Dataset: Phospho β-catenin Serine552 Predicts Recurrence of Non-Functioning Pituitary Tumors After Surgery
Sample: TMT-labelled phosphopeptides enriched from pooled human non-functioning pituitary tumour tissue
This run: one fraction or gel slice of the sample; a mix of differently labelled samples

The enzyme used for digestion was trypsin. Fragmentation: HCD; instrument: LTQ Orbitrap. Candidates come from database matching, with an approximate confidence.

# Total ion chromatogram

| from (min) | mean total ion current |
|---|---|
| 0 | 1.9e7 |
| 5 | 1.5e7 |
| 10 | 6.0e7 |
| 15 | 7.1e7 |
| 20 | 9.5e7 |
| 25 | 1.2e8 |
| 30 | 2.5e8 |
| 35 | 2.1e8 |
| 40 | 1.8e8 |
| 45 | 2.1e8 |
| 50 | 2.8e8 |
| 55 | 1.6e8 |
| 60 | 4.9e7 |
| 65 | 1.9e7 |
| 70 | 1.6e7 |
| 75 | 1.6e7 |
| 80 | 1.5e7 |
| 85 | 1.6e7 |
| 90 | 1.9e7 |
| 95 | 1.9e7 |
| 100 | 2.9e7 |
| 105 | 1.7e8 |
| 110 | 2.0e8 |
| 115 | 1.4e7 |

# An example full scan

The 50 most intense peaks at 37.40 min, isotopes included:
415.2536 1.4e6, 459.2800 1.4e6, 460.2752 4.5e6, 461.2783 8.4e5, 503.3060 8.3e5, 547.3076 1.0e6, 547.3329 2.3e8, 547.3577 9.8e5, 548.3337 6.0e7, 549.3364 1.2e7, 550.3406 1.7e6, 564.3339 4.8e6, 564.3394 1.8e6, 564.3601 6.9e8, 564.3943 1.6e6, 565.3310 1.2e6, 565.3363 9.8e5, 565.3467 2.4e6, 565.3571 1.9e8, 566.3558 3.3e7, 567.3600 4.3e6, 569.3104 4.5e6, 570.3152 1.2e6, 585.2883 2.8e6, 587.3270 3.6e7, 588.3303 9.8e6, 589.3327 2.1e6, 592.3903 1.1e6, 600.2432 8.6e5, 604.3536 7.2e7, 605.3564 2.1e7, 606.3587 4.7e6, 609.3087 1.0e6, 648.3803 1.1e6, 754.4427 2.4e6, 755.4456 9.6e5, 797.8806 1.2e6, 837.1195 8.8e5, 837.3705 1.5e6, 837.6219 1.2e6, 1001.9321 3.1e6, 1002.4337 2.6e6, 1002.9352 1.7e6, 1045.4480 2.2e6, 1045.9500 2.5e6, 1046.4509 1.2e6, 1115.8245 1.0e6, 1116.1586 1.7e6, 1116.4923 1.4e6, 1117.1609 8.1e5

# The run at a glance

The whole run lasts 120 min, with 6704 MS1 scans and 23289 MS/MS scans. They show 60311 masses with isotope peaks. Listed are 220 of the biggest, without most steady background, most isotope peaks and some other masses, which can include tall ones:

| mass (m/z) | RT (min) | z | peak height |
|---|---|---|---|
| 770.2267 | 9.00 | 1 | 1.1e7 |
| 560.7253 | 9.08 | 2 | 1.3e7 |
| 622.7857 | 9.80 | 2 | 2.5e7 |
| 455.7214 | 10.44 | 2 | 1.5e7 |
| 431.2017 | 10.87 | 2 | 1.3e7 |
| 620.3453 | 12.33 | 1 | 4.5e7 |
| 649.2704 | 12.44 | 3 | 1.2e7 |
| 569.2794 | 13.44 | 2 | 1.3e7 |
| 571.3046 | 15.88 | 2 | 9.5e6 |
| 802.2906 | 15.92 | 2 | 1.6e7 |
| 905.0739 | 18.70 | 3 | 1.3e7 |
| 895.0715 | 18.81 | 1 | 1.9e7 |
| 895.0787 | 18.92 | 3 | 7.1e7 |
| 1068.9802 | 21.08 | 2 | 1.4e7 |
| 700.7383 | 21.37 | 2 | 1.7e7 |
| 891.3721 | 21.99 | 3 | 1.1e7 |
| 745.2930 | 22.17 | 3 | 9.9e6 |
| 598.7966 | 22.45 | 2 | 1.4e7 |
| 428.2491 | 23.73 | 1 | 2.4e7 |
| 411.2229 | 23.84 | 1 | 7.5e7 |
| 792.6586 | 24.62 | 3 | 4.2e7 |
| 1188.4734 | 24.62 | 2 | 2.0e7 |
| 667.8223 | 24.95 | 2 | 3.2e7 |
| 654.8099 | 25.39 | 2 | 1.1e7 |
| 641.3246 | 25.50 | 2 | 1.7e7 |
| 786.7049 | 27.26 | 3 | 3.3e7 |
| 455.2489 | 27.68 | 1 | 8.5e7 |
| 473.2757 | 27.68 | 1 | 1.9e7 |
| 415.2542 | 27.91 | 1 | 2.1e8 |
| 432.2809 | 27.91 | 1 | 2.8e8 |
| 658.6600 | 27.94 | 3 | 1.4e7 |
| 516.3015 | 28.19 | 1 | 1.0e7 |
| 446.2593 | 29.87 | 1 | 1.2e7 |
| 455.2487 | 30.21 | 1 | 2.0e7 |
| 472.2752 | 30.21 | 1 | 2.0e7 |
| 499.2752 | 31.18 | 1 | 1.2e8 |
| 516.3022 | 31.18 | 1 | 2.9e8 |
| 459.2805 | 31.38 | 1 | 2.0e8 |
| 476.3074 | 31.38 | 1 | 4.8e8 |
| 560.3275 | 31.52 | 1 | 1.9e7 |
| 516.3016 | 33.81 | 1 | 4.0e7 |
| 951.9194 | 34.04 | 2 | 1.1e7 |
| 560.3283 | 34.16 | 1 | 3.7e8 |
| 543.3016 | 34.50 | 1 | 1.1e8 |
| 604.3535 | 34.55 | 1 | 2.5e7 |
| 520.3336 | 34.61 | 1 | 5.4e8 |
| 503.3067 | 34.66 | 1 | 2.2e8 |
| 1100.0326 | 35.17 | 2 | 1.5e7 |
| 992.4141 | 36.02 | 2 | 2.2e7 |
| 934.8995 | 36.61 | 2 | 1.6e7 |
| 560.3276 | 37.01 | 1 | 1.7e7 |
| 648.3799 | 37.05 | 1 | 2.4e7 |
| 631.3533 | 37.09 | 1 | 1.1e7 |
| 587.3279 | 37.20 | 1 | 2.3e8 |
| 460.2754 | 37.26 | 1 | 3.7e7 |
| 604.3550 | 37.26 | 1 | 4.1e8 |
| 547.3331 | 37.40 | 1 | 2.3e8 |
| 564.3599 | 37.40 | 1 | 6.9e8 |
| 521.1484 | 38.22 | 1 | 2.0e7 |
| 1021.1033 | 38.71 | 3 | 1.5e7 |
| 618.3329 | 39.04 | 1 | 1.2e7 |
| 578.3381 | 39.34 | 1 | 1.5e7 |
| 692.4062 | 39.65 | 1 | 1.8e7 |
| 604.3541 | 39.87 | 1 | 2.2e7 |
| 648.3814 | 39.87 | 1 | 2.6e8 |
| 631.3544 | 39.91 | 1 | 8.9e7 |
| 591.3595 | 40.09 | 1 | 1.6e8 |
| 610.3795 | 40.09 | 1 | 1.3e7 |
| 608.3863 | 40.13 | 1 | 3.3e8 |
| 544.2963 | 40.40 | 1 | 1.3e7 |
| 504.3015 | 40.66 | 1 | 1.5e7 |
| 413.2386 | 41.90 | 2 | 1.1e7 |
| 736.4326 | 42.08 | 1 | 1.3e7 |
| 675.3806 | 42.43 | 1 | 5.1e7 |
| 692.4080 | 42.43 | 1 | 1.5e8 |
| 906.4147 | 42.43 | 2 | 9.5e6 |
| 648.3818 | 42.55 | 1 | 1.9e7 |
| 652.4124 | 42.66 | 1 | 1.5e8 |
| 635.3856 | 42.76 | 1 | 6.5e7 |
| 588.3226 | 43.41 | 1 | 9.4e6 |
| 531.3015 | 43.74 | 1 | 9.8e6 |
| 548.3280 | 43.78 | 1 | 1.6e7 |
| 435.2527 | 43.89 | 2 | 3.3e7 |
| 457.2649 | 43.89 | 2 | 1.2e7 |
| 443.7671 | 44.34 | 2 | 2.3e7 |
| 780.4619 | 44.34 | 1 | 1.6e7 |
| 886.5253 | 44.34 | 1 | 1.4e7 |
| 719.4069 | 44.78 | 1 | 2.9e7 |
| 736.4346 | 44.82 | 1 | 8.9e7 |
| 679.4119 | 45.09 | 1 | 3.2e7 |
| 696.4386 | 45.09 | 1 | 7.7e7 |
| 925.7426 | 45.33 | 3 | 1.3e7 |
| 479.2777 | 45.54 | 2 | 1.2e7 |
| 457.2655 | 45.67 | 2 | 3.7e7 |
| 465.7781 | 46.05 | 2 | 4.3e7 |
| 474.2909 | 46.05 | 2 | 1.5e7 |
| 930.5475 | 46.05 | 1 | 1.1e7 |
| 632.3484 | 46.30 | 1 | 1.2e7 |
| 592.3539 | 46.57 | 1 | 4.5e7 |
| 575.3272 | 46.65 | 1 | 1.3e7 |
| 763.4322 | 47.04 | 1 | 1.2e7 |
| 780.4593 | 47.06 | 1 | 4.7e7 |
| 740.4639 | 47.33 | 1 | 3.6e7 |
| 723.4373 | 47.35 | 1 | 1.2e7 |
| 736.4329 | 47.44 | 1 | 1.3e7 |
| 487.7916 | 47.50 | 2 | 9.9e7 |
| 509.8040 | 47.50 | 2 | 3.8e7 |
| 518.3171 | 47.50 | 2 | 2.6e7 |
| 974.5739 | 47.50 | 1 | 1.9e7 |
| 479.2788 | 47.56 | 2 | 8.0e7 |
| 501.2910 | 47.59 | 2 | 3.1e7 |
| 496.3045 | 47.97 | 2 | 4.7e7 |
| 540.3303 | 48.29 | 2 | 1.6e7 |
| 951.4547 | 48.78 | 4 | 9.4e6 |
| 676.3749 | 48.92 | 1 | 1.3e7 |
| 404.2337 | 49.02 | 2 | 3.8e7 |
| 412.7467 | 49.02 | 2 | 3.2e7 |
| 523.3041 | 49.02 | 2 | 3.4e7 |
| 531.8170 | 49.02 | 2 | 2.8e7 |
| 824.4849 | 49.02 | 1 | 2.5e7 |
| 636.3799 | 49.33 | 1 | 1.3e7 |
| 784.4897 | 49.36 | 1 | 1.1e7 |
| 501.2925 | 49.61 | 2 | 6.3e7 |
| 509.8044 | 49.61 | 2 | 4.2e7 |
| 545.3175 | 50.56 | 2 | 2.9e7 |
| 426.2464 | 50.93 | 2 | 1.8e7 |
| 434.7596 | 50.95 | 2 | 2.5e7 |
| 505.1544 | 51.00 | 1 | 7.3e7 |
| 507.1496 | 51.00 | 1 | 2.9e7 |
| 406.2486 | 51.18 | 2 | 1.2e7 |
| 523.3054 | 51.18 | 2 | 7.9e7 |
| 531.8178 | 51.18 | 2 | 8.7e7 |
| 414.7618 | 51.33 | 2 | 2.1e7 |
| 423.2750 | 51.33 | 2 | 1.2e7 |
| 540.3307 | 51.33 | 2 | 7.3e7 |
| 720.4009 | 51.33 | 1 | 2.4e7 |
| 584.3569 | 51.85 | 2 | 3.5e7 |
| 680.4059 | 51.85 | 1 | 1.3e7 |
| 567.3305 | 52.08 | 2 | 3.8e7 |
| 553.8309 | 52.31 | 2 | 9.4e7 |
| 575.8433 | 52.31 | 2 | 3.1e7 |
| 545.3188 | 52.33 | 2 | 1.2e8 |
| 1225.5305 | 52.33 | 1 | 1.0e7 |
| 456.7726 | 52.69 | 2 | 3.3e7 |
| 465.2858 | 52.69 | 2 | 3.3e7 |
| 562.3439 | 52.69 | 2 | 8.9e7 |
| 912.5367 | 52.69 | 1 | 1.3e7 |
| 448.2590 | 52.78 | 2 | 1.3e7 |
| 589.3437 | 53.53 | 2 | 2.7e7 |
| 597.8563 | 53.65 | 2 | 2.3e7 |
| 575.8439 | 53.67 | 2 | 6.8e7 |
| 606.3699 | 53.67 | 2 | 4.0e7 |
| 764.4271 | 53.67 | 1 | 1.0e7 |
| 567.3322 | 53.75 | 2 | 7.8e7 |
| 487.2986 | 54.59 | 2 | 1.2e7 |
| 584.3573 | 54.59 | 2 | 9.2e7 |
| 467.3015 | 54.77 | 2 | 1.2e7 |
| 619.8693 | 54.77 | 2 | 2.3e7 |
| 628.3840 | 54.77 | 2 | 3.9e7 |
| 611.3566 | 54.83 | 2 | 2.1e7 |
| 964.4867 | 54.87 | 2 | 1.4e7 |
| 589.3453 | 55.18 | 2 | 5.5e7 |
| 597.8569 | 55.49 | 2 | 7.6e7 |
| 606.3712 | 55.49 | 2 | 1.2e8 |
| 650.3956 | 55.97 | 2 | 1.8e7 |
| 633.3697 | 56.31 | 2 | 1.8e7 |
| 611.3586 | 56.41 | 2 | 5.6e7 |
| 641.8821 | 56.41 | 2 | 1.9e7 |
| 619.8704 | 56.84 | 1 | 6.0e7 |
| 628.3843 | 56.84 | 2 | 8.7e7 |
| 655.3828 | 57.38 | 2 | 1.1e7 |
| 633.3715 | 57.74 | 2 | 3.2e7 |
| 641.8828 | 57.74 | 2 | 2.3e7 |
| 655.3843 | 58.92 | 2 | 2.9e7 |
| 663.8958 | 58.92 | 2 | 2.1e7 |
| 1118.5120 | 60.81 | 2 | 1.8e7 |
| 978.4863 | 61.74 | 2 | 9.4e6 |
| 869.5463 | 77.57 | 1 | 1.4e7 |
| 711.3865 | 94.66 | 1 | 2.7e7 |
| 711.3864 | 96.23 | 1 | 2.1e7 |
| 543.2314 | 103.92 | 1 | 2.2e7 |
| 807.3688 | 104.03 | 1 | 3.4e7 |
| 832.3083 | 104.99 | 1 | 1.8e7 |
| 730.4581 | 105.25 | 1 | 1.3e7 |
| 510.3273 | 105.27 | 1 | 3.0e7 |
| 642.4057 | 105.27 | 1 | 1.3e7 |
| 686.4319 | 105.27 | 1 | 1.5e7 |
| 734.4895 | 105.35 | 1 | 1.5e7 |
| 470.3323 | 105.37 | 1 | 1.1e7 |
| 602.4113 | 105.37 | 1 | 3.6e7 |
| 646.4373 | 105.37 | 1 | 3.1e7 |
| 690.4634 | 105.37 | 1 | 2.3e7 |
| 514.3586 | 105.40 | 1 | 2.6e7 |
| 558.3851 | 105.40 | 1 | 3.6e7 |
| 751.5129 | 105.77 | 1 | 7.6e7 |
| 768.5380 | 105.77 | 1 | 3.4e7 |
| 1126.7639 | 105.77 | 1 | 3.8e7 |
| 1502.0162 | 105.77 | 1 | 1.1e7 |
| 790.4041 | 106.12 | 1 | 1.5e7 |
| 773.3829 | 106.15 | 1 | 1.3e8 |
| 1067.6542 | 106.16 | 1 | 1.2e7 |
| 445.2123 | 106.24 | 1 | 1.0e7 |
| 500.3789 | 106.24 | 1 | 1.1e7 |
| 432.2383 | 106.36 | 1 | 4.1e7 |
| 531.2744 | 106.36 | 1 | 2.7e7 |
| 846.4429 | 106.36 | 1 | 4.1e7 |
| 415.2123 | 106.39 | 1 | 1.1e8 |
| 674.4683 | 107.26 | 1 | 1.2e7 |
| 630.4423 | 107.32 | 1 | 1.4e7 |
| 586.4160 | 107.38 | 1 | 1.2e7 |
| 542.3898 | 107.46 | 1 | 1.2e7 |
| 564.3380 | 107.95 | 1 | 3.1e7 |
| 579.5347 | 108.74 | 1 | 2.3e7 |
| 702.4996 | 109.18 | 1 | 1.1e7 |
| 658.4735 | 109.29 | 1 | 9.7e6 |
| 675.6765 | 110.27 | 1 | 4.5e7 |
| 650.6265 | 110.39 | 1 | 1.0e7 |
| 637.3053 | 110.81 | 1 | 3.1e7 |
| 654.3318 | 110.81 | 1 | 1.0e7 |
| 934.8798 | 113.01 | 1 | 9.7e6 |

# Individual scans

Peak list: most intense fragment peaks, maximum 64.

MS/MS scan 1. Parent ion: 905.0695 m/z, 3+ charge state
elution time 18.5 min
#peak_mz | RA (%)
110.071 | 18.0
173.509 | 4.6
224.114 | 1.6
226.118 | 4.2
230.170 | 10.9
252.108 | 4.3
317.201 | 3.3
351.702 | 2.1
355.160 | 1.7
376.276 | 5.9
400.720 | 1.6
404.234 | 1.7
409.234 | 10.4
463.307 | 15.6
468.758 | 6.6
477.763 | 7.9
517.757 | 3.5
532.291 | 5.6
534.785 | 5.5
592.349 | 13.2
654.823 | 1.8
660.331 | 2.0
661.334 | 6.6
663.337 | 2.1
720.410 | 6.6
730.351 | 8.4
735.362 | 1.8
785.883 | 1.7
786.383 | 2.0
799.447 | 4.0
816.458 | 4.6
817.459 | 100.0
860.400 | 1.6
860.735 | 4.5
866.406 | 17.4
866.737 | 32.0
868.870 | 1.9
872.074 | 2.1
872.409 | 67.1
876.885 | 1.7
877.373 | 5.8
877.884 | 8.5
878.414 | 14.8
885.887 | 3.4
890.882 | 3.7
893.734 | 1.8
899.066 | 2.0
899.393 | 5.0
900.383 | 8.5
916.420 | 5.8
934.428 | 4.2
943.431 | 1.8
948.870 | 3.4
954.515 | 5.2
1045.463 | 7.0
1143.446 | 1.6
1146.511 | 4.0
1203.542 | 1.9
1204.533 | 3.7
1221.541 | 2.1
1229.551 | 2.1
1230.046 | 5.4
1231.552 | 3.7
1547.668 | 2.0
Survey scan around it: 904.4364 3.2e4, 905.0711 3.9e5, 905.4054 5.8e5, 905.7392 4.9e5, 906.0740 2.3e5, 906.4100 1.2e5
Peaks accounted for: 376.276 -> y1 +K(tmt), 463.307 -> y2 +S, 592.349 -> y3 +E, 720.410 -> y4 +Q, 817.459 -> y5 +P, 409.234 -> y5++, 954.515 -> y6 +H, 477.763 -> y6++, 534.785 -> y7++ +N, 663.337 -> y9++ +QE, 735.362 -> y11++ +GS, 785.883 -> y12++ +T, 943.431 -> y15++ +GEE, 317.201 -> b1 +(tmt)-S, 404.234 -> b2 +S, 532.291 -> b3 +Q, 661.334 -> b4 +E, 1143.446 -> b8, 948.870 -> b15++, 351.702 -> y4-H2O++, 799.447 -> y5-H2O, 400.720 -> y5-NH3++, 468.758 -> y6-H2O++, 654.823 -> y9-NH3++, 934.428 -> y15-H2O++, 730.351 -> b5-H3PO4, 916.420 -> b7-H3PO4, 1045.463 -> b8-H3PO4, 1146.511 -> b9-H3PO4, 1547.668 -> b13-H3PO4, 872.409 -> precursor-H3PO4+++, 899.066 -> precursor-H2O+++, 899.393 -> precursor-NH3+++, 224.114 -> int NH-CO, 226.118 -> int PQ, 252.108 -> int NH, 355.160 -> int PQE, 110.071 -> imm H, 230.170 -> whole tag, 786.383 -> y12++ isotope
Ranked matches:
#1 (tmt)-SSQES(ph)GEETGSQENHPQESK(tmt) (confidence 99%)

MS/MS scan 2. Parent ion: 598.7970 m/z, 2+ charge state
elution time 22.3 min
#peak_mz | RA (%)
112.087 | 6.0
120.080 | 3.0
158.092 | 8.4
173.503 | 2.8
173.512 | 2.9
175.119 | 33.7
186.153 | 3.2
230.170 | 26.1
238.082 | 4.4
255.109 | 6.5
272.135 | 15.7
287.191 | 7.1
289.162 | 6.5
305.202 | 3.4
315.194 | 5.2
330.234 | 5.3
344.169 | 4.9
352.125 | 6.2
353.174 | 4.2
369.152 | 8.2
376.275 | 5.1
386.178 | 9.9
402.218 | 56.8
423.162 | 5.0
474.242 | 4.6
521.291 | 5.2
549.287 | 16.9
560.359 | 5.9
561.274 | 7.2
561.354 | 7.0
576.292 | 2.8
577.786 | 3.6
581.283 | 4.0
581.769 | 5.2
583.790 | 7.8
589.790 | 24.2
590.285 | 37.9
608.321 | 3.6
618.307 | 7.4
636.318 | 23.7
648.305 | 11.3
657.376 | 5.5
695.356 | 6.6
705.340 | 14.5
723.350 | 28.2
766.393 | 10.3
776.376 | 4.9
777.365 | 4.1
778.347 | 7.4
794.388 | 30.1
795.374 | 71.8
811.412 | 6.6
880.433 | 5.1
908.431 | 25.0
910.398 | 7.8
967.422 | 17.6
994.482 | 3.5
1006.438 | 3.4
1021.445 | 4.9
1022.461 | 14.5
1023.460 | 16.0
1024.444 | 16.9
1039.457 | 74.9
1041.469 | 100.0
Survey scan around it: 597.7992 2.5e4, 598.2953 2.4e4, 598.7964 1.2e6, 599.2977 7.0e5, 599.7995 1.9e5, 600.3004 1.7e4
Peaks accounted for: 175.119 -> y1 +R, 289.162 -> y2 +N, 474.242 -> y4 +AN, 561.274 -> y5 +S, 648.305 -> y6 +S, 795.374 -> y7 +F, 910.398 -> y8 +D, 287.191 -> b1 +(tmt)-G, 402.218 -> b2 +D, 549.287 -> b3 +F, 636.318 -> b4 +S, 723.350 -> b5 +S, 794.388 -> b6 +A, 908.431 -> b7 +N, 158.092 -> y1-NH3, 272.135 -> y2-NH3, 386.178 -> y3-NH3, 777.365 -> y7-H2O, 778.347 -> y7-NH3, 618.307 -> b4-H2O, 705.340 -> b5-H2O, 776.376 -> b6-H2O, 521.291 -> a3, 608.321 -> a4, 695.356 -> a5, 766.393 -> a6, 880.433 -> a7, 589.790 -> precursor-H2O++, 590.285 -> precursor-NH3++, 112.087 -> imm R-NH3, 120.080 -> imm F, 230.170 -> whole tag
Ranked matches:
#1 (tmt)-GDFSSANNR (confidence 99%)

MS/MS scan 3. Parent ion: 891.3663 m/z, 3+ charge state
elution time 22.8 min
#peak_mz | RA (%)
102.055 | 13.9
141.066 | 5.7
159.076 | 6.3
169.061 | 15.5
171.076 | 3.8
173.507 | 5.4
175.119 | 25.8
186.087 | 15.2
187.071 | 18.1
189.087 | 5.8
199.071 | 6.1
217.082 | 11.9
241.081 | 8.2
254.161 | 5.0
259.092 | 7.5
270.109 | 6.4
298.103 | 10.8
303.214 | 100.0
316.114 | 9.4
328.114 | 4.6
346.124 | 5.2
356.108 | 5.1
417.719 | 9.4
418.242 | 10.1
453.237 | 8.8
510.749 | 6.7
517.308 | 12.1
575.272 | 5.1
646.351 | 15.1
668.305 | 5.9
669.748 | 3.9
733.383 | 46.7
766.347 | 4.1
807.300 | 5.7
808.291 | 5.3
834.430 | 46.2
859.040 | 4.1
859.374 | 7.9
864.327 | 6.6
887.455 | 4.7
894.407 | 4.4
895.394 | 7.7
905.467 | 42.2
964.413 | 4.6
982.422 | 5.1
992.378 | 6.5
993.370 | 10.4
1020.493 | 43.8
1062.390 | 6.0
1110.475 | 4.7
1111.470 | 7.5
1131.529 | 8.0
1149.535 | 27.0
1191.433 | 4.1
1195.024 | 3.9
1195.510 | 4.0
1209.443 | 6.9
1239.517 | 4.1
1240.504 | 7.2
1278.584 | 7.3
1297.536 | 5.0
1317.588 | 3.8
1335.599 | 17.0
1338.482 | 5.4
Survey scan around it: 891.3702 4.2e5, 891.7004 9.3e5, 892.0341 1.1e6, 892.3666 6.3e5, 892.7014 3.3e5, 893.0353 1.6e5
Peaks accounted for: 175.119 -> y1 +R, 982.422 -> b8, 1111.470 -> b9 +E, 1240.504 -> b10 +E, 254.161 -> y2-H2O, 964.413 -> b8-H2O, 102.055 -> imm E
Ranked matches:
#1 VHDRSEEEEEEEEEEEEEQPR (confidence 50%)
#2 another sequence or form (confidence 50%)

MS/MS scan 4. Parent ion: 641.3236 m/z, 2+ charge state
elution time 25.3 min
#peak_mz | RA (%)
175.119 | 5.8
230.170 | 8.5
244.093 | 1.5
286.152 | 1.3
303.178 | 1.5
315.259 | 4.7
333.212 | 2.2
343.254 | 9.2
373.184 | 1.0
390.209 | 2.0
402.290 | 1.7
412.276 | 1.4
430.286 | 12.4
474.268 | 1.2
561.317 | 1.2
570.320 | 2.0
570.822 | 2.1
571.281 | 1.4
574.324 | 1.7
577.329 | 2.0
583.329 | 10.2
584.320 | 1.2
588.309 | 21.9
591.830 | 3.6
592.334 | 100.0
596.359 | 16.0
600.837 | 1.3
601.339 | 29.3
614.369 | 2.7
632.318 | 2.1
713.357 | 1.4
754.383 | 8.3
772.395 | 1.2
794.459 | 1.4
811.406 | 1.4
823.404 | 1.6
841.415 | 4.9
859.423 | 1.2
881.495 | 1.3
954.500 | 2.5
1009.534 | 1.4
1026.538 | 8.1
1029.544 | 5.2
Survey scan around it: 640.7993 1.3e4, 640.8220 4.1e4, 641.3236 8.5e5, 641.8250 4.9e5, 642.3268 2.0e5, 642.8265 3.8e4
Peaks accounted for: 175.119 -> y1 +R, 303.178 -> y2 +Q, 390.209 -> y3 +S, 588.309 -> y5 +PT, 343.254 -> b1 +(tmt)-L, 430.286 -> b2 +S, 286.152 -> y2-NH3, 373.184 -> y3-NH3, 571.281 -> y5-NH3, 754.383 -> y7-H3PO4, 841.415 -> y8-H3PO4, 412.276 -> b2-H2O, 596.359 -> b4-H3PO4, 794.459 -> b6-H3PO4, 881.495 -> b7-H3PO4, 315.259 -> a1, 402.290 -> a2, 592.334 -> precursor-H3PO4++, 632.318 -> precursor-H2O++, 230.170 -> whole tag
Ranked matches:
#1 (tmt)-LSPS(ph)PTSQR (confidence 90%)
#2 (tmt)-LS(ph)PSPTSQR (confidence 5%)

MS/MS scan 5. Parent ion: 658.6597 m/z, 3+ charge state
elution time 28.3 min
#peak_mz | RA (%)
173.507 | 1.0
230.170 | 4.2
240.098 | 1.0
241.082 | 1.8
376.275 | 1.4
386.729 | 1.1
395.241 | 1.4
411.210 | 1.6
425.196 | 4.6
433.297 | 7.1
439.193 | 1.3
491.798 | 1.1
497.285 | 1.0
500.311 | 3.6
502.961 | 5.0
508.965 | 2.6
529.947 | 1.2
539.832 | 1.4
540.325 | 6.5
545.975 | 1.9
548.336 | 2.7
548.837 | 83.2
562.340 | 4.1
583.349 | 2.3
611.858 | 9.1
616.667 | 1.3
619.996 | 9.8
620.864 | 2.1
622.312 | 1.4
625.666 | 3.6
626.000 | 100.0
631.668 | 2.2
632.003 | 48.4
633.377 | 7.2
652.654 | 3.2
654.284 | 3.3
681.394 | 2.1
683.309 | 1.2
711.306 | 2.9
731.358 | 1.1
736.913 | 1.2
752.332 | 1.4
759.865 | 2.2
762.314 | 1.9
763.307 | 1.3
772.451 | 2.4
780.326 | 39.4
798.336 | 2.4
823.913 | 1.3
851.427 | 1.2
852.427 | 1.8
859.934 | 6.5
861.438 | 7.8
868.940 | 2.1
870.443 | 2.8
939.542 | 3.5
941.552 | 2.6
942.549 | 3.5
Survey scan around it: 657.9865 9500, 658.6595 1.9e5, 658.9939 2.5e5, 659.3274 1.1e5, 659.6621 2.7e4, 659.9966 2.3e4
Peaks accounted for: 376.275 -> y1 +K(tmt), 433.297 -> y2 +G, 562.340 -> y3 +E, 633.377 -> y4 +A, 622.312 -> y9++, 731.358 -> b6, 652.654 -> precursor-H2O+++, 230.170 -> whole tag
Ranked matches:
#1 (tmt)-DAGGSNSYRM(ox)GAEGK(tmt) (confidence 40%)
#2 another sequence or form (confidence 60%)

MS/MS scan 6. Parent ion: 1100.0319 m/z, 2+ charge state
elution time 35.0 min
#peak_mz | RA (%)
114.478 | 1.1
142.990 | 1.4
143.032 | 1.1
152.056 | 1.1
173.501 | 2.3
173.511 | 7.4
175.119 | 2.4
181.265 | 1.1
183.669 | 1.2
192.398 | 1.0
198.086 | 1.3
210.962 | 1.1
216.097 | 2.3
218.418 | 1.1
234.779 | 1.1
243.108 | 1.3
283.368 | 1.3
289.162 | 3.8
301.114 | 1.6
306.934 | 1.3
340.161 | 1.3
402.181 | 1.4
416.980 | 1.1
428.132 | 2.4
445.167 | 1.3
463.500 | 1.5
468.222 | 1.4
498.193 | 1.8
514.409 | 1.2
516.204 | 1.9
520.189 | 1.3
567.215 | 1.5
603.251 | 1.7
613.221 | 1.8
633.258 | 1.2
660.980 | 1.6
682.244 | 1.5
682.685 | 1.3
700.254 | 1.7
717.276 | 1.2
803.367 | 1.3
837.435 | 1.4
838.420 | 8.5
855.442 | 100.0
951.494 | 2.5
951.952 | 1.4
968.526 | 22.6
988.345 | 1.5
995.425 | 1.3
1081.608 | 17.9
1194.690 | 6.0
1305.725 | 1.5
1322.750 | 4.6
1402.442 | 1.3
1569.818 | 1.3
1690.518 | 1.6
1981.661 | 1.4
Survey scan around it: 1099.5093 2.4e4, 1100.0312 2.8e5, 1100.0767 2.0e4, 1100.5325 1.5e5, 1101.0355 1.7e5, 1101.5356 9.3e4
Peaks accounted for: 175.119 -> y1 +R, 289.162 -> y2 +N, 855.442 -> y7, 968.526 -> y8 +I, 1081.608 -> y9 +I, 1194.690 -> y10 +I, 1322.750 -> y11 +Q, 1569.818 -> y13 +SC(cam), 216.097 -> b2 +NT, 445.167 -> b4 +ND, 516.204 -> b5 +A, 717.276 -> b7 +NS, 838.420 -> y7-NH3, 951.494 -> y8-NH3, 1305.725 -> y11-NH3, 198.086 -> b2-H2O, 498.193 -> b5-H2O, 613.221 -> b6-NH3, 700.254 -> b7-NH3, 988.345 -> b9-NH3, 243.108 -> int QN, 301.114 -> int NDA, 340.161 -> int PQN, 402.181 -> int C(cam)QI, 468.222 -> int PQNQ
Ranked matches:
#1 NTNDANSC(cam)QIIIPQNQVNR (confidence 99%)

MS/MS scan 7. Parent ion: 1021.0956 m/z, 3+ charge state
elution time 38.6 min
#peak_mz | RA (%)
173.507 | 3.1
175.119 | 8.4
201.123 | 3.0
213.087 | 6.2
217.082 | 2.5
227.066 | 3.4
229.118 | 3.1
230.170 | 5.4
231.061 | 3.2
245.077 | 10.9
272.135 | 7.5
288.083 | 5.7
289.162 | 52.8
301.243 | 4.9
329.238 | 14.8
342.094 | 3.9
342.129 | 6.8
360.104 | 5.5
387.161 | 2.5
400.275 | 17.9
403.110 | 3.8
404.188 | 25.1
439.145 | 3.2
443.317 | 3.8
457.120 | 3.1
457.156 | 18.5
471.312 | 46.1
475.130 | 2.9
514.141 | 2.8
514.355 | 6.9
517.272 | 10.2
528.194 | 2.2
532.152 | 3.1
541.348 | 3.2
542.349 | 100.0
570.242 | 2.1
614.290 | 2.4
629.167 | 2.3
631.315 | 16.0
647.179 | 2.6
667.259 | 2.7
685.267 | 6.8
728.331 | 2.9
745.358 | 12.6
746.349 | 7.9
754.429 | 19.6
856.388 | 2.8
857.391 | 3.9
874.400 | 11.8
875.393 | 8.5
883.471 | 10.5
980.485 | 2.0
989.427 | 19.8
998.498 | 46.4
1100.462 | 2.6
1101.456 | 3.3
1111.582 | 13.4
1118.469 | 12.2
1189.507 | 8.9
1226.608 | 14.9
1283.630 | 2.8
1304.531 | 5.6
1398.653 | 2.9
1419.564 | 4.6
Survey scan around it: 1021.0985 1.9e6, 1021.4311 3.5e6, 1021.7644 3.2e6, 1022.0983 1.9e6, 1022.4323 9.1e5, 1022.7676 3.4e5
Peaks accounted for: 175.119 -> y1 +R, 289.162 -> y2 +N, 404.188 -> y3 +D, 517.272 -> y4 +I, 631.315 -> y5 +N, 745.358 -> y6 +N, 874.400 -> y7 +E, 989.427 -> y8 +D, 1118.469 -> y9 +E, 1189.507 -> y10 +A, 1304.531 -> y11 +D, 1419.564 -> y12 +D, 329.238 -> b1 +(tmt)-V, 400.275 -> b2 +A, 471.312 -> b3 +A, 542.349 -> b4 +A, 754.429 -> b6 +PD, 883.471 -> b7 +E, 998.498 -> b8 +D, 1111.582 -> b9 +L, 1226.608 -> b10 +D, 1283.630 -> b11 +G, 1398.653 -> b12 +D, 272.135 -> y2-NH3, 387.161 -> y3-NH3, 614.290 -> y5-NH3, 728.331 -> y6-NH3, 856.388 -> y7-H2O, 1100.462 -> y9-H2O, 980.485 -> b8-H2O, 301.243 -> a1, 443.317 -> a3, 514.355 -> a4, 201.123 -> int DL-CO, 213.087 -> int PD, 217.082 -> int DE-CO, 227.066 -> int DE-H2O, 229.118 -> int DL, 231.061 -> int DD, 245.077 -> int DE, 288.083 -> int DGD, 342.094 -> int DED-H2O, 342.129 -> int PDE, 360.104 -> int DED, 403.110 -> int DGDD, 457.156 -> int PDED, 475.130 -> int DDED, 570.242 -> int PDEDL, 685.267 -> int PDEDLD, 230.170 -> whole tag, 1101.456 -> y9-H2O isotope
Ranked matches:
#1 (tmt)-VAAAPDEDLDGDDEDDAEDENNIDNR (confidence 99%)

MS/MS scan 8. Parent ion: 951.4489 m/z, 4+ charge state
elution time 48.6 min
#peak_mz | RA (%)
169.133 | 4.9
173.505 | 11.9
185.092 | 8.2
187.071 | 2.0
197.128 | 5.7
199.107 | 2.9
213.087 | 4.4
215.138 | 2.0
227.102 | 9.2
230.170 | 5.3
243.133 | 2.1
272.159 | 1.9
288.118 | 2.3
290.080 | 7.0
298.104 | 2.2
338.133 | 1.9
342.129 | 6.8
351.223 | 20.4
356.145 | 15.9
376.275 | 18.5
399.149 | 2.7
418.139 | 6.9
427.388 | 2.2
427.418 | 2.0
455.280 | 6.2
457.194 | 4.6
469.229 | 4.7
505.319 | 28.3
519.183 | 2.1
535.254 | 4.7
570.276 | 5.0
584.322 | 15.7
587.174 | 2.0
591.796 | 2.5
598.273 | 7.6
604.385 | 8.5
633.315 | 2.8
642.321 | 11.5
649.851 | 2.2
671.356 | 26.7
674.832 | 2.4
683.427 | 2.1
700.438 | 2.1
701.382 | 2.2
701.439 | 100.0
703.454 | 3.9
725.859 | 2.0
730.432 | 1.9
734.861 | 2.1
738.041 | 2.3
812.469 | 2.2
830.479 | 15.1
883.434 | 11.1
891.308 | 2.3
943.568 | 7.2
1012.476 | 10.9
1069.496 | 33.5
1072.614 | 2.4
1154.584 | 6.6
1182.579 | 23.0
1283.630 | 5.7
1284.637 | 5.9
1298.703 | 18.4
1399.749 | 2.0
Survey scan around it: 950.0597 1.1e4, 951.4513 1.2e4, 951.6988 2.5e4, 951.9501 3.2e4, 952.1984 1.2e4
Peaks accounted for: 376.275 -> y1 +K(tmt), 505.319 -> y2 +E, 604.385 -> y3 +V, 701.439 -> y4 +P, 351.223 -> y4++, 830.479 -> y5 +E, 943.568 -> y6 +L, 1072.614 -> y7 +E, 1298.703 -> y9 +PE, 649.851 -> y9++, 1399.749 -> y10 +T, 455.280 -> b3 +(tmt)-GPA, 584.322 -> b4 +E, 671.356 -> b5 +S, 883.434 -> b7 +PD, 1012.476 -> b8 +E, 1069.496 -> b9 +G, 1182.579 -> b10 +I, 1283.630 -> b11 +T, 683.427 -> y4-H2O, 812.469 -> y5-H2O, 1154.584 -> a10, 169.133 -> int PV-CO, 185.092 -> int SP, 187.071 -> int EG, 197.128 -> int PV, 199.107 -> int TP, 213.087 -> int PD, 215.138 -> int IT, 227.102 -> int PE, 243.133 -> int EL, 272.159 -> int GIT, 288.118 -> int AES, 290.080 -> int EC(cam), 338.133 -> int PEE-H2O, 342.129 -> int PDE, 356.145 -> int PEE, 399.149 -> int PDEG, 418.139 -> int C(cam)EQ, 457.194 -> int TPEE, 469.229 -> int PEEL, 519.183 -> int C(cam)EQT, 598.273 -> int PEELE, 230.170 -> whole tag, 1284.637 -> b11 isotope
Ranked matches:
#1 (tmt)-GPAESPDEGITTTEGEGEC(cam)EQTPEELEPVEK(tmt) (confidence 99%)

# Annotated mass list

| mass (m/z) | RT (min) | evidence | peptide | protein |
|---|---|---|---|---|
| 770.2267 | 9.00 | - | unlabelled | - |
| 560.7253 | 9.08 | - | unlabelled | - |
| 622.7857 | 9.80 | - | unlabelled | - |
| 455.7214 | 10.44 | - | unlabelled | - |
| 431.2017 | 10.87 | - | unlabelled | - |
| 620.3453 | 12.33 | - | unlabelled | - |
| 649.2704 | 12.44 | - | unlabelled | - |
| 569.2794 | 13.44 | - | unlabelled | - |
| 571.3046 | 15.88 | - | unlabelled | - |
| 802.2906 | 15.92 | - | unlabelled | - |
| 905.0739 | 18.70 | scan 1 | (tmt)-SSQES(ph)GEETGSQENHPQESK(tmt) | CHGB |
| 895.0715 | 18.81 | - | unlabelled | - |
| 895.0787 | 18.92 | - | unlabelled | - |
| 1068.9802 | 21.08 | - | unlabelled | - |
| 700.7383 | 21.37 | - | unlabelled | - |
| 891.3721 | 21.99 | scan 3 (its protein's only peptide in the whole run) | VHDRSEEEEEEEEEEEEEQPR (only a guess) | DCAF8, if the peptide is right (rests on one peptide) |
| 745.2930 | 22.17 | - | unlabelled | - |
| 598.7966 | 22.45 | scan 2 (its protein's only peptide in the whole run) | (tmt)-GDFSSANNR | FGA (rests on one peptide) |
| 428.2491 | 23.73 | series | likely a PEG-type polymer or detergent, one of a series with steps of C2H4O | - |
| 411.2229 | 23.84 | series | likely a PEG-type polymer or detergent, one of a series with steps of C2H4O | - |
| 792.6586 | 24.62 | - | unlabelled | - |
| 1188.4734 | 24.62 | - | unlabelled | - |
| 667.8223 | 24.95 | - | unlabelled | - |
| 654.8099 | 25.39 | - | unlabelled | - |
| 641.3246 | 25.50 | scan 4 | (tmt)-LSPS(ph)PTSQR (site uncertain) | LMNA |
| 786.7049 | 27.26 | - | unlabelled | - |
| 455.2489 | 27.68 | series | likely a PEG-type polymer or detergent, one of a series with steps of C2H4O | - |
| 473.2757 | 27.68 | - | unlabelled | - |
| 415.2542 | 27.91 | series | likely a PEG-type polymer or detergent, one of a series with steps of C2H4O | - |
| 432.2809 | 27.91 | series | likely a PEG-type polymer or detergent, one of a series with steps of C2H4O | - |
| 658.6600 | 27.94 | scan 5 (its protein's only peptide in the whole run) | (tmt)-DAGGSNSYRM(ox)GAEGK(tmt) (only a guess) | HECTD1, if the peptide is right (rests on one peptide) |
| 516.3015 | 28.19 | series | likely a PEG-type polymer or detergent, one of a series with steps of C2H4O | - |
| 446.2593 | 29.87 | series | likely a PEG-type polymer or detergent, one of a series with steps of C2H4O | - |
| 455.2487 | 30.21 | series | likely a PEG-type polymer or detergent, one of a series with steps of C2H4O | - |
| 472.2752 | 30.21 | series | likely a PEG-type polymer or detergent, one of a series with steps of C2H4O | - |
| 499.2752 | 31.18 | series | likely a PEG-type polymer or detergent, one of a series with steps of C2H4O | - |
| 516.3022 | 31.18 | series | likely a PEG-type polymer or detergent, one of a series with steps of C2H4O | - |
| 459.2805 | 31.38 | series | likely a PEG-type polymer or detergent, one of a series with steps of C2H4O | - |
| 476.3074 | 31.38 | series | likely a PEG-type polymer or detergent, one of a series with steps of C2H4O | - |
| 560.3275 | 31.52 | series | likely a PEG-type polymer or detergent, one of a series with steps of C2H4O | - |
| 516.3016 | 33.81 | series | likely a PEG-type polymer or detergent, one of a series with steps of C2H4O | - |
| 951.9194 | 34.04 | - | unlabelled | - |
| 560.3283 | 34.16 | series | likely a PEG-type polymer or detergent, one of a series with steps of C2H4O | - |
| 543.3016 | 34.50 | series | likely a PEG-type polymer or detergent, one of a series with steps of C2H4O | - |
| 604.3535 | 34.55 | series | likely a PEG-type polymer or detergent, one of a series with steps of C2H4O | - |
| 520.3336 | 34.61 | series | likely a PEG-type polymer or detergent, one of a series with steps of C2H4O | - |
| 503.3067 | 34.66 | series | likely a PEG-type polymer or detergent, one of a series with steps of C2H4O | - |
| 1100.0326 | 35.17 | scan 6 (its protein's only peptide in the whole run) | NTNDANSC(cam)QIIIPQNQVNR | GDI1 (or a close relative) (rests on one peptide) |
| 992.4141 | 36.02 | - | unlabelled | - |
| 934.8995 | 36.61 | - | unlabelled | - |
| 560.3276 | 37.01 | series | likely a PEG-type polymer or detergent, one of a series with steps of C2H4O | - |
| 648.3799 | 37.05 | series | likely a PEG-type polymer or detergent, one of a series with steps of C2H4O | - |
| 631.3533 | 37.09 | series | likely a PEG-type polymer or detergent, one of a series with steps of C2H4O | - |
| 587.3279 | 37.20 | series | likely a PEG-type polymer or detergent, one of a series with steps of C2H4O | - |
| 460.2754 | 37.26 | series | likely a PEG-type polymer or detergent, one of a series with steps of C2H4O | - |
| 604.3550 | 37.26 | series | likely a PEG-type polymer or detergent, one of a series with steps of C2H4O | - |
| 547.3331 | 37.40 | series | likely a PEG-type polymer or detergent, one of a series with steps of C2H4O | - |
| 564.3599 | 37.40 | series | likely a PEG-type polymer or detergent, one of a series with steps of C2H4O | - |
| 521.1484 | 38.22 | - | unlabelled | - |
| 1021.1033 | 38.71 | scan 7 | (tmt)-VAAAPDEDLDGDDEDDAEDENNIDNR | GON7 |
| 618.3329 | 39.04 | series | likely a PEG-type polymer or detergent, one of a series with steps of C2H4O | - |
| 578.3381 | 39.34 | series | likely a PEG-type polymer or detergent, one of a series with steps of C2H4O | - |
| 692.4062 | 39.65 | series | likely a PEG-type polymer or detergent, one of a series with steps of C2H4O | - |
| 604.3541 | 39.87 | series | likely a PEG-type polymer or detergent, one of a series with steps of C2H4O | - |
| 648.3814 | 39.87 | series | likely a PEG-type polymer or detergent, one of a series with steps of C2H4O | - |
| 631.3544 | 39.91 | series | likely a PEG-type polymer or detergent, one of a series with steps of C2H4O | - |
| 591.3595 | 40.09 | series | likely a PEG-type polymer or detergent, one of a series with steps of C2H4O | - |
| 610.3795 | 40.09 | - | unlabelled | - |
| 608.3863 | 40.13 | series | likely a PEG-type polymer or detergent, one of a series with steps of C2H4O | - |
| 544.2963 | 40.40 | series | likely a PEG-type polymer or detergent, one of a series with steps of C2H4O | - |
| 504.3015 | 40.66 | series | likely a PEG-type polymer or detergent, one of a series with steps of C2H4O | - |
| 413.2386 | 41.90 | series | likely a PEG-type polymer or detergent, one of a series with steps of C2H4O | - |
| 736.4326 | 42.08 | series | likely a PEG-type polymer or detergent, one of a series with steps of C2H4O | - |
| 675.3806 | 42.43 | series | likely a PEG-type polymer or detergent, one of a series with steps of C2H4O | - |
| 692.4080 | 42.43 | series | likely a PEG-type polymer or detergent, one of a series with steps of C2H4O | - |
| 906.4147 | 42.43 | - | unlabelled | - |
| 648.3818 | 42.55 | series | likely a PEG-type polymer or detergent, one of a series with steps of C2H4O | - |
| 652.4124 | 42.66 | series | likely a PEG-type polymer or detergent, one of a series with steps of C2H4O | - |
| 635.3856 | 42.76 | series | likely a PEG-type polymer or detergent, one of a series with steps of C2H4O | - |
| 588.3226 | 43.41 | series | likely a PEG-type polymer or detergent, one of a series with steps of C2H4O | - |
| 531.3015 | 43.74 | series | likely a PEG-type polymer or detergent, one of a series with steps of C2H4O | - |
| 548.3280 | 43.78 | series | likely a PEG-type polymer or detergent, one of a series with steps of C2H4O | - |
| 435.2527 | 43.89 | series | likely a PEG-type polymer or detergent, one of a series with steps of C2H4O | - |
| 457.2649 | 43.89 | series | likely a PEG-type polymer or detergent, one of a series with steps of C2H4O | - |
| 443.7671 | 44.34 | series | likely a PEG-type polymer or detergent, one of a series with steps of C2H4O | - |
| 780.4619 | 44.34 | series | likely a PEG-type polymer or detergent, one of a series with steps of C2H4O | - |
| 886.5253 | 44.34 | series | likely a PEG-type polymer or detergent, one of a series with steps of C2H4O | - |
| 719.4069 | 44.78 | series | likely a PEG-type polymer or detergent, one of a series with steps of C2H4O | - |
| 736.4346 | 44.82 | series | likely a PEG-type polymer or detergent, one of a series with steps of C2H4O | - |
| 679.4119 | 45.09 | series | likely a PEG-type polymer or detergent, one of a series with steps of C2H4O | - |
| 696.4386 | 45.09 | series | likely a PEG-type polymer or detergent, one of a series with steps of C2H4O | - |
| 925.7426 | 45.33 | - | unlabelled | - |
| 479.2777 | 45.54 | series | likely a PEG-type polymer or detergent, one of a series with steps of C2H4O | - |
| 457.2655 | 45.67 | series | likely a PEG-type polymer or detergent, one of a series with steps of C2H4O | - |
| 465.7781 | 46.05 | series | likely a PEG-type polymer or detergent, one of a series with steps of C2H4O | - |
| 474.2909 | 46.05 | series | likely a PEG-type polymer or detergent, one of a series with steps of C2H4O | - |
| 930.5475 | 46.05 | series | likely a PEG-type polymer or detergent, one of a series with steps of C2H4O | - |
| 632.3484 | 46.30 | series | likely a PEG-type polymer or detergent, one of a series with steps of C2H4O | - |
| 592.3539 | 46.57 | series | likely a PEG-type polymer or detergent, one of a series with steps of C2H4O | - |
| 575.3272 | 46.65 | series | likely a PEG-type polymer or detergent, one of a series with steps of C2H4O | - |
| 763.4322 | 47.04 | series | likely a PEG-type polymer or detergent, one of a series with steps of C2H4O | - |
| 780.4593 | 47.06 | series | likely a PEG-type polymer or detergent, one of a series with steps of C2H4O | - |
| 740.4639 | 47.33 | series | likely a PEG-type polymer or detergent, one of a series with steps of C2H4O | - |
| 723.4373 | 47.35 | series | likely a PEG-type polymer or detergent, one of a series with steps of C2H4O | - |
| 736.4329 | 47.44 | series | likely a PEG-type polymer or detergent, one of a series with steps of C2H4O | - |
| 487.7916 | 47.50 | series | likely a PEG-type polymer or detergent, one of a series with steps of C2H4O | - |
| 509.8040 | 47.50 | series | likely a PEG-type polymer or detergent, one of a series with steps of C2H4O | - |
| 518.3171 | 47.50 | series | likely a PEG-type polymer or detergent, one of a series with steps of C2H4O | - |
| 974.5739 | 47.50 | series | likely a PEG-type polymer or detergent, one of a series with steps of C2H4O | - |
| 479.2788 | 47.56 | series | likely a PEG-type polymer or detergent, one of a series with steps of C2H4O | - |
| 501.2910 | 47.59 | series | likely a PEG-type polymer or detergent, one of a series with steps of C2H4O | - |
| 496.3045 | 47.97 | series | likely a PEG-type polymer or detergent, one of a series with steps of C2H4O | - |
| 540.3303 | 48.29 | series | likely a PEG-type polymer or detergent, one of a series with steps of C2H4O | - |
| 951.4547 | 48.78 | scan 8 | (tmt)-GPAESPDEGITTTEGEGEC(cam)EQTPEELEPVEK(tmt) | MAP1B |
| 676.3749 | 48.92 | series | likely a PEG-type polymer or detergent, one of a series with steps of C2H4O | - |
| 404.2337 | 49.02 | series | likely a PEG-type polymer or detergent, one of a series with steps of C2H4O | - |
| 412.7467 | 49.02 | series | likely a PEG-type polymer or detergent, one of a series with steps of C2H4O | - |
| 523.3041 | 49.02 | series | likely a PEG-type polymer or detergent, one of a series with steps of C2H4O | - |
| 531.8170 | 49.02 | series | likely a PEG-type polymer or detergent, one of a series with steps of C2H4O | - |
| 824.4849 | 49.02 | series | likely a PEG-type polymer or detergent, one of a series with steps of C2H4O | - |
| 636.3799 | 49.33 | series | likely a PEG-type polymer or detergent, one of a series with steps of C2H4O | - |
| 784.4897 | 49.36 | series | likely a PEG-type polymer or detergent, one of a series with steps of C2H4O | - |
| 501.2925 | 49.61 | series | likely a PEG-type polymer or detergent, one of a series with steps of C2H4O | - |
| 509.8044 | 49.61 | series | likely a PEG-type polymer or detergent, one of a series with steps of C2H4O | - |
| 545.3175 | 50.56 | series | likely a PEG-type polymer or detergent, one of a series with steps of C2H4O | - |
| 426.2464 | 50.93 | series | likely a PEG-type polymer or detergent, one of a series with steps of C2H4O | - |
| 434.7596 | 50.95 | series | likely a PEG-type polymer or detergent, one of a series with steps of C2H4O | - |
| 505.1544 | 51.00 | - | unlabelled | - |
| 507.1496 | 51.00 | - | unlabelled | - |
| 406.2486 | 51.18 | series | likely a PEG-type polymer or detergent, one of a series with steps of C2H4O | - |
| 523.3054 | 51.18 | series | likely a PEG-type polymer or detergent, one of a series with steps of C2H4O | - |
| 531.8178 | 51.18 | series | likely a PEG-type polymer or detergent, one of a series with steps of C2H4O | - |
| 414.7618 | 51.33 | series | likely a PEG-type polymer or detergent, one of a series with steps of C2H4O | - |
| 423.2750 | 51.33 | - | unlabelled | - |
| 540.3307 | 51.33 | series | likely a PEG-type polymer or detergent, one of a series with steps of C2H4O | - |
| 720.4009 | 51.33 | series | likely a PEG-type polymer or detergent, one of a series with steps of C2H4O | - |
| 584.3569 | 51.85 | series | likely a PEG-type polymer or detergent, one of a series with steps of C2H4O | - |
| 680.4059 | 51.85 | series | likely a PEG-type polymer or detergent, one of a series with steps of C2H4O | - |
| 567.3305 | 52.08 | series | likely a PEG-type polymer or detergent, one of a series with steps of C2H4O | - |
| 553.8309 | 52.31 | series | likely a PEG-type polymer or detergent, one of a series with steps of C2H4O | - |
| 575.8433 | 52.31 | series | likely a PEG-type polymer or detergent, one of a series with steps of C2H4O | - |
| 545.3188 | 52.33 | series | likely a PEG-type polymer or detergent, one of a series with steps of C2H4O | - |
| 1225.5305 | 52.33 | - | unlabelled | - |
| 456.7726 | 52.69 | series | likely a PEG-type polymer or detergent, one of a series with steps of C2H4O | - |
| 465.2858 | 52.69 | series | likely a PEG-type polymer or detergent, one of a series with steps of C2H4O | - |
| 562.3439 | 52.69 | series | likely a PEG-type polymer or detergent, one of a series with steps of C2H4O | - |
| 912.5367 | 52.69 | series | likely a PEG-type polymer or detergent, one of a series with steps of C2H4O | - |
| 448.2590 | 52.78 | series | likely a PEG-type polymer or detergent, one of a series with steps of C2H4O | - |
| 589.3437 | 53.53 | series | likely a PEG-type polymer or detergent, one of a series with steps of C2H4O | - |
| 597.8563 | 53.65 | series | likely a PEG-type polymer or detergent, one of a series with steps of C2H4O | - |
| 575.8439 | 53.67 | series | likely a PEG-type polymer or detergent, one of a series with steps of C2H4O | - |
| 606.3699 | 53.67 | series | likely a PEG-type polymer or detergent, one of a series with steps of C2H4O | - |
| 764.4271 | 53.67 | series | likely a PEG-type polymer or detergent, one of a series with steps of C2H4O | - |
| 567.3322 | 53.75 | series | likely a PEG-type polymer or detergent, one of a series with steps of C2H4O | - |
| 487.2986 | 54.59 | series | likely a PEG-type polymer or detergent, one of a series with steps of C2H4O | - |
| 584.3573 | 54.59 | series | likely a PEG-type polymer or detergent, one of a series with steps of C2H4O | - |
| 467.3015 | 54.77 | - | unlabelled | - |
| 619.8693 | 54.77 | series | likely a PEG-type polymer or detergent, one of a series with steps of C2H4O | - |
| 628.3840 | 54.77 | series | likely a PEG-type polymer or detergent, one of a series with steps of C2H4O | - |
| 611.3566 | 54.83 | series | likely a PEG-type polymer or detergent, one of a series with steps of C2H4O | - |
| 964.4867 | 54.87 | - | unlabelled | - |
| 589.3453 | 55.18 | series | likely a PEG-type polymer or detergent, one of a series with steps of C2H4O | - |
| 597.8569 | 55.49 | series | likely a PEG-type polymer or detergent, one of a series with steps of C2H4O | - |
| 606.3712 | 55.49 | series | likely a PEG-type polymer or detergent, one of a series with steps of C2H4O | - |
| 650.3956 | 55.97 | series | likely a PEG-type polymer or detergent, one of a series with steps of C2H4O | - |
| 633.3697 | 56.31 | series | likely a PEG-type polymer or detergent, one of a series with steps of C2H4O | - |
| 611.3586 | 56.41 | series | likely a PEG-type polymer or detergent, one of a series with steps of C2H4O | - |
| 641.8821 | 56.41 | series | likely a PEG-type polymer or detergent, one of a series with steps of C2H4O | - |
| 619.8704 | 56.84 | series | likely a PEG-type polymer or detergent, one of a series with steps of C2H4O | - |
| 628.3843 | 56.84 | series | likely a PEG-type polymer or detergent, one of a series with steps of C2H4O | - |
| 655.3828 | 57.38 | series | likely a PEG-type polymer or detergent, one of a series with steps of C2H4O | - |
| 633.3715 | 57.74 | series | likely a PEG-type polymer or detergent, one of a series with steps of C2H4O | - |
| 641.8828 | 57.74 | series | likely a PEG-type polymer or detergent, one of a series with steps of C2H4O | - |
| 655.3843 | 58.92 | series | likely a PEG-type polymer or detergent, one of a series with steps of C2H4O | - |
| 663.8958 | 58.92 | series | likely a PEG-type polymer or detergent, one of a series with steps of C2H4O | - |
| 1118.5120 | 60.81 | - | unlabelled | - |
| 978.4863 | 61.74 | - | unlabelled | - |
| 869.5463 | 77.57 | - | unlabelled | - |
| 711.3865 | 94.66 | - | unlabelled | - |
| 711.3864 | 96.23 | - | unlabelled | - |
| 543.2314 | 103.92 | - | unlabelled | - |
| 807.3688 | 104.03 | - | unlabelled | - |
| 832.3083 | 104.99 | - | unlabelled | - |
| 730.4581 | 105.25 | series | likely a PEG-type polymer or detergent, one of a series with steps of C2H4O | - |
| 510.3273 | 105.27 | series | likely a PEG-type polymer or detergent, one of a series with steps of C2H4O | - |
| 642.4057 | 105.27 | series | likely a PEG-type polymer or detergent, one of a series with steps of C2H4O | - |
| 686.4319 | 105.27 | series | likely a PEG-type polymer or detergent, one of a series with steps of C2H4O | - |
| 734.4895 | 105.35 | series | likely a PEG-type polymer or detergent, one of a series with steps of C2H4O | - |
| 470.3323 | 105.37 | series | likely a PEG-type polymer or detergent, one of a series with steps of C2H4O | - |
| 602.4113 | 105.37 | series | likely a PEG-type polymer or detergent, one of a series with steps of C2H4O | - |
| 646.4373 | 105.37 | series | likely a PEG-type polymer or detergent, one of a series with steps of C2H4O | - |
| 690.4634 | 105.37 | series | likely a PEG-type polymer or detergent, one of a series with steps of C2H4O | - |
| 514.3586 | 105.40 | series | likely a PEG-type polymer or detergent, one of a series with steps of C2H4O | - |
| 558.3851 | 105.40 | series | likely a PEG-type polymer or detergent, one of a series with steps of C2H4O | - |
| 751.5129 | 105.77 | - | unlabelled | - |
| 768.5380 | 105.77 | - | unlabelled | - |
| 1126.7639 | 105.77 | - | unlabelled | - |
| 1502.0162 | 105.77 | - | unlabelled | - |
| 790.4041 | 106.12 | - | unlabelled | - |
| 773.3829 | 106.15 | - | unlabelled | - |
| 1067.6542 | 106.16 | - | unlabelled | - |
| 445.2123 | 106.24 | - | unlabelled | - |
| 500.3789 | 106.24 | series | likely a PEG-type polymer or detergent, one of a series with steps of C2H4O | - |
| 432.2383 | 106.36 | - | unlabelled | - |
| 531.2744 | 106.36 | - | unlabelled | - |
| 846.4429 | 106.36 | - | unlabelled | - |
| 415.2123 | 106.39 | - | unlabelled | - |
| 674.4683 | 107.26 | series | likely a PEG-type polymer or detergent, one of a series with steps of C2H4O | - |
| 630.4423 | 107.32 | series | likely a PEG-type polymer or detergent, one of a series with steps of C2H4O | - |
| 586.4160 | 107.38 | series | likely a PEG-type polymer or detergent, one of a series with steps of C2H4O | - |
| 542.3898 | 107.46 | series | likely a PEG-type polymer or detergent, one of a series with steps of C2H4O | - |
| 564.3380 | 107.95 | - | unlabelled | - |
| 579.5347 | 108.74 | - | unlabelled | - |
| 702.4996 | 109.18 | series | likely a PEG-type polymer or detergent, one of a series with steps of C2H4O | - |
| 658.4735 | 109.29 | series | likely a PEG-type polymer or detergent, one of a series with steps of C2H4O | - |
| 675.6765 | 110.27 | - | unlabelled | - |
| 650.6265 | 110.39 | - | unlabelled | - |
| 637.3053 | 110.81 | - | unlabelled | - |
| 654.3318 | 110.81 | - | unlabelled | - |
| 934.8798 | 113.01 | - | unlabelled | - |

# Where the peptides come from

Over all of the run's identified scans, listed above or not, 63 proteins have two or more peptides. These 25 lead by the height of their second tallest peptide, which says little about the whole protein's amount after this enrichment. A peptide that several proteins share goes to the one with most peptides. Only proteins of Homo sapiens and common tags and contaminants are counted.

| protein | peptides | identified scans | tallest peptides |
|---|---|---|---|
| Secretogranin-1 (CHGB, P05060) | 12 | 33 | 1.3e7 3.7e6 1.6e6 |
| Chromogranin-A (CHGA, P10645) | 10 | 20 | 8.8e6 3.1e6 2.7e6 |
| T-complex protein 1 subunit theta (CCT8, P50990) | 2 | 8 | 3.5e6 2.7e6 |
| ProSAAS (PCSK1N, Q9UHG2) | 5 | 9 | 3.5e6 1.8e6 1.3e5 |
| 14-3-3 protein epsilon (YWHAE, P62258) | 4 | 10 | 1.3e6 1.1e6 8.7e5 |
| Pro-opiomelanocortin (POMC, P01189) | 2 | 3 | 2.4e6 7.7e5 |
| Immunoglobulin superfamily member 1 (IGSF1, Q8N6C5) | 5 | 7 | 7.7e5 6.5e5 5.0e5 |
| Tubulin beta-4B chain (TUBB4B, P68371) (or a close relative) | 2 | 4 | 6.8e5 6.1e5 |
| Nucleophosmin (NPM1, P06748) | 5 | 8 | 1.1e6 5.9e5 5.2e5 |
| Acidic leucine-rich nuclear phosphoprotein 32 family member B (ANP32B, Q92688) | 2 | 2 | 8.9e5 4.9e5 |
| Albumin (ALB, P02768) | 2 | 2 | 1.8e6 4.3e5 |
| Transcriptional regulator ATRX (ATRX, P46100) | 2 | 2 | 2.2e6 4.3e5 |
| Fibrillin-1 (FBN1, P35555) | 2 | 5 | 5.0e5 4.2e5 |
| SPARC-like protein 1 (SPARCL1, Q14515) | 2 | 11 | 2.4e6 4.1e5 |
| Spectrin beta chain, non-erythrocytic 1 (SPTBN1, Q01082) | 2 | 2 | 8.8e5 4.1e5 |
| 28 kDa heat- and acid-stable phosphoprotein (PDAP1, Q13442) | 3 | 5 | 1.4e6 4.0e5 2.0e5 |
| Transcription elongation factor A protein-like 3 (TCEAL3, Q969E4) (or a close relative) | 2 | 6 | 1.1e6 3.7e5 |
| Small glutamine-rich tetratricopeptide repeat-containing protein alpha (SGTA, O43765) | 2 | 4 | 4.5e5 3.4e5 |
| Actin, cytoplasmic 2 (ACTG1, P63261) (or a close relative) | 4 | 7 | 1.2e6 3.1e5 1.2e5 |
| Structural maintenance of chromosomes protein 1A (SMC1A, Q14683) | 2 | 7 | 1.9e6 3.1e5 |
| Transitional endoplasmic reticulum ATPase (VCP, P55072) | 2 | 4 | 1.1e6 2.6e5 |
| EKC/KEOPS complex subunit GON7 (GON7, Q9BXV9) | 5 | 12 | 1.5e7 2.4e5 1.6e5 |
| Myosin-9 (MYH9, P35579) | 3 | 4 | 3.9e5 2.1e5 1.7e5 |
| Large ribosomal subunit protein eL22 (RPL22, P35268) | 2 | 3 | 1.1e6 1.9e5 |
| Immunoglobulin kappa constant (IGKC, P01834) (or a close relative) | 3 | 6 | 1.3e6 1.6e5 1.3e5 |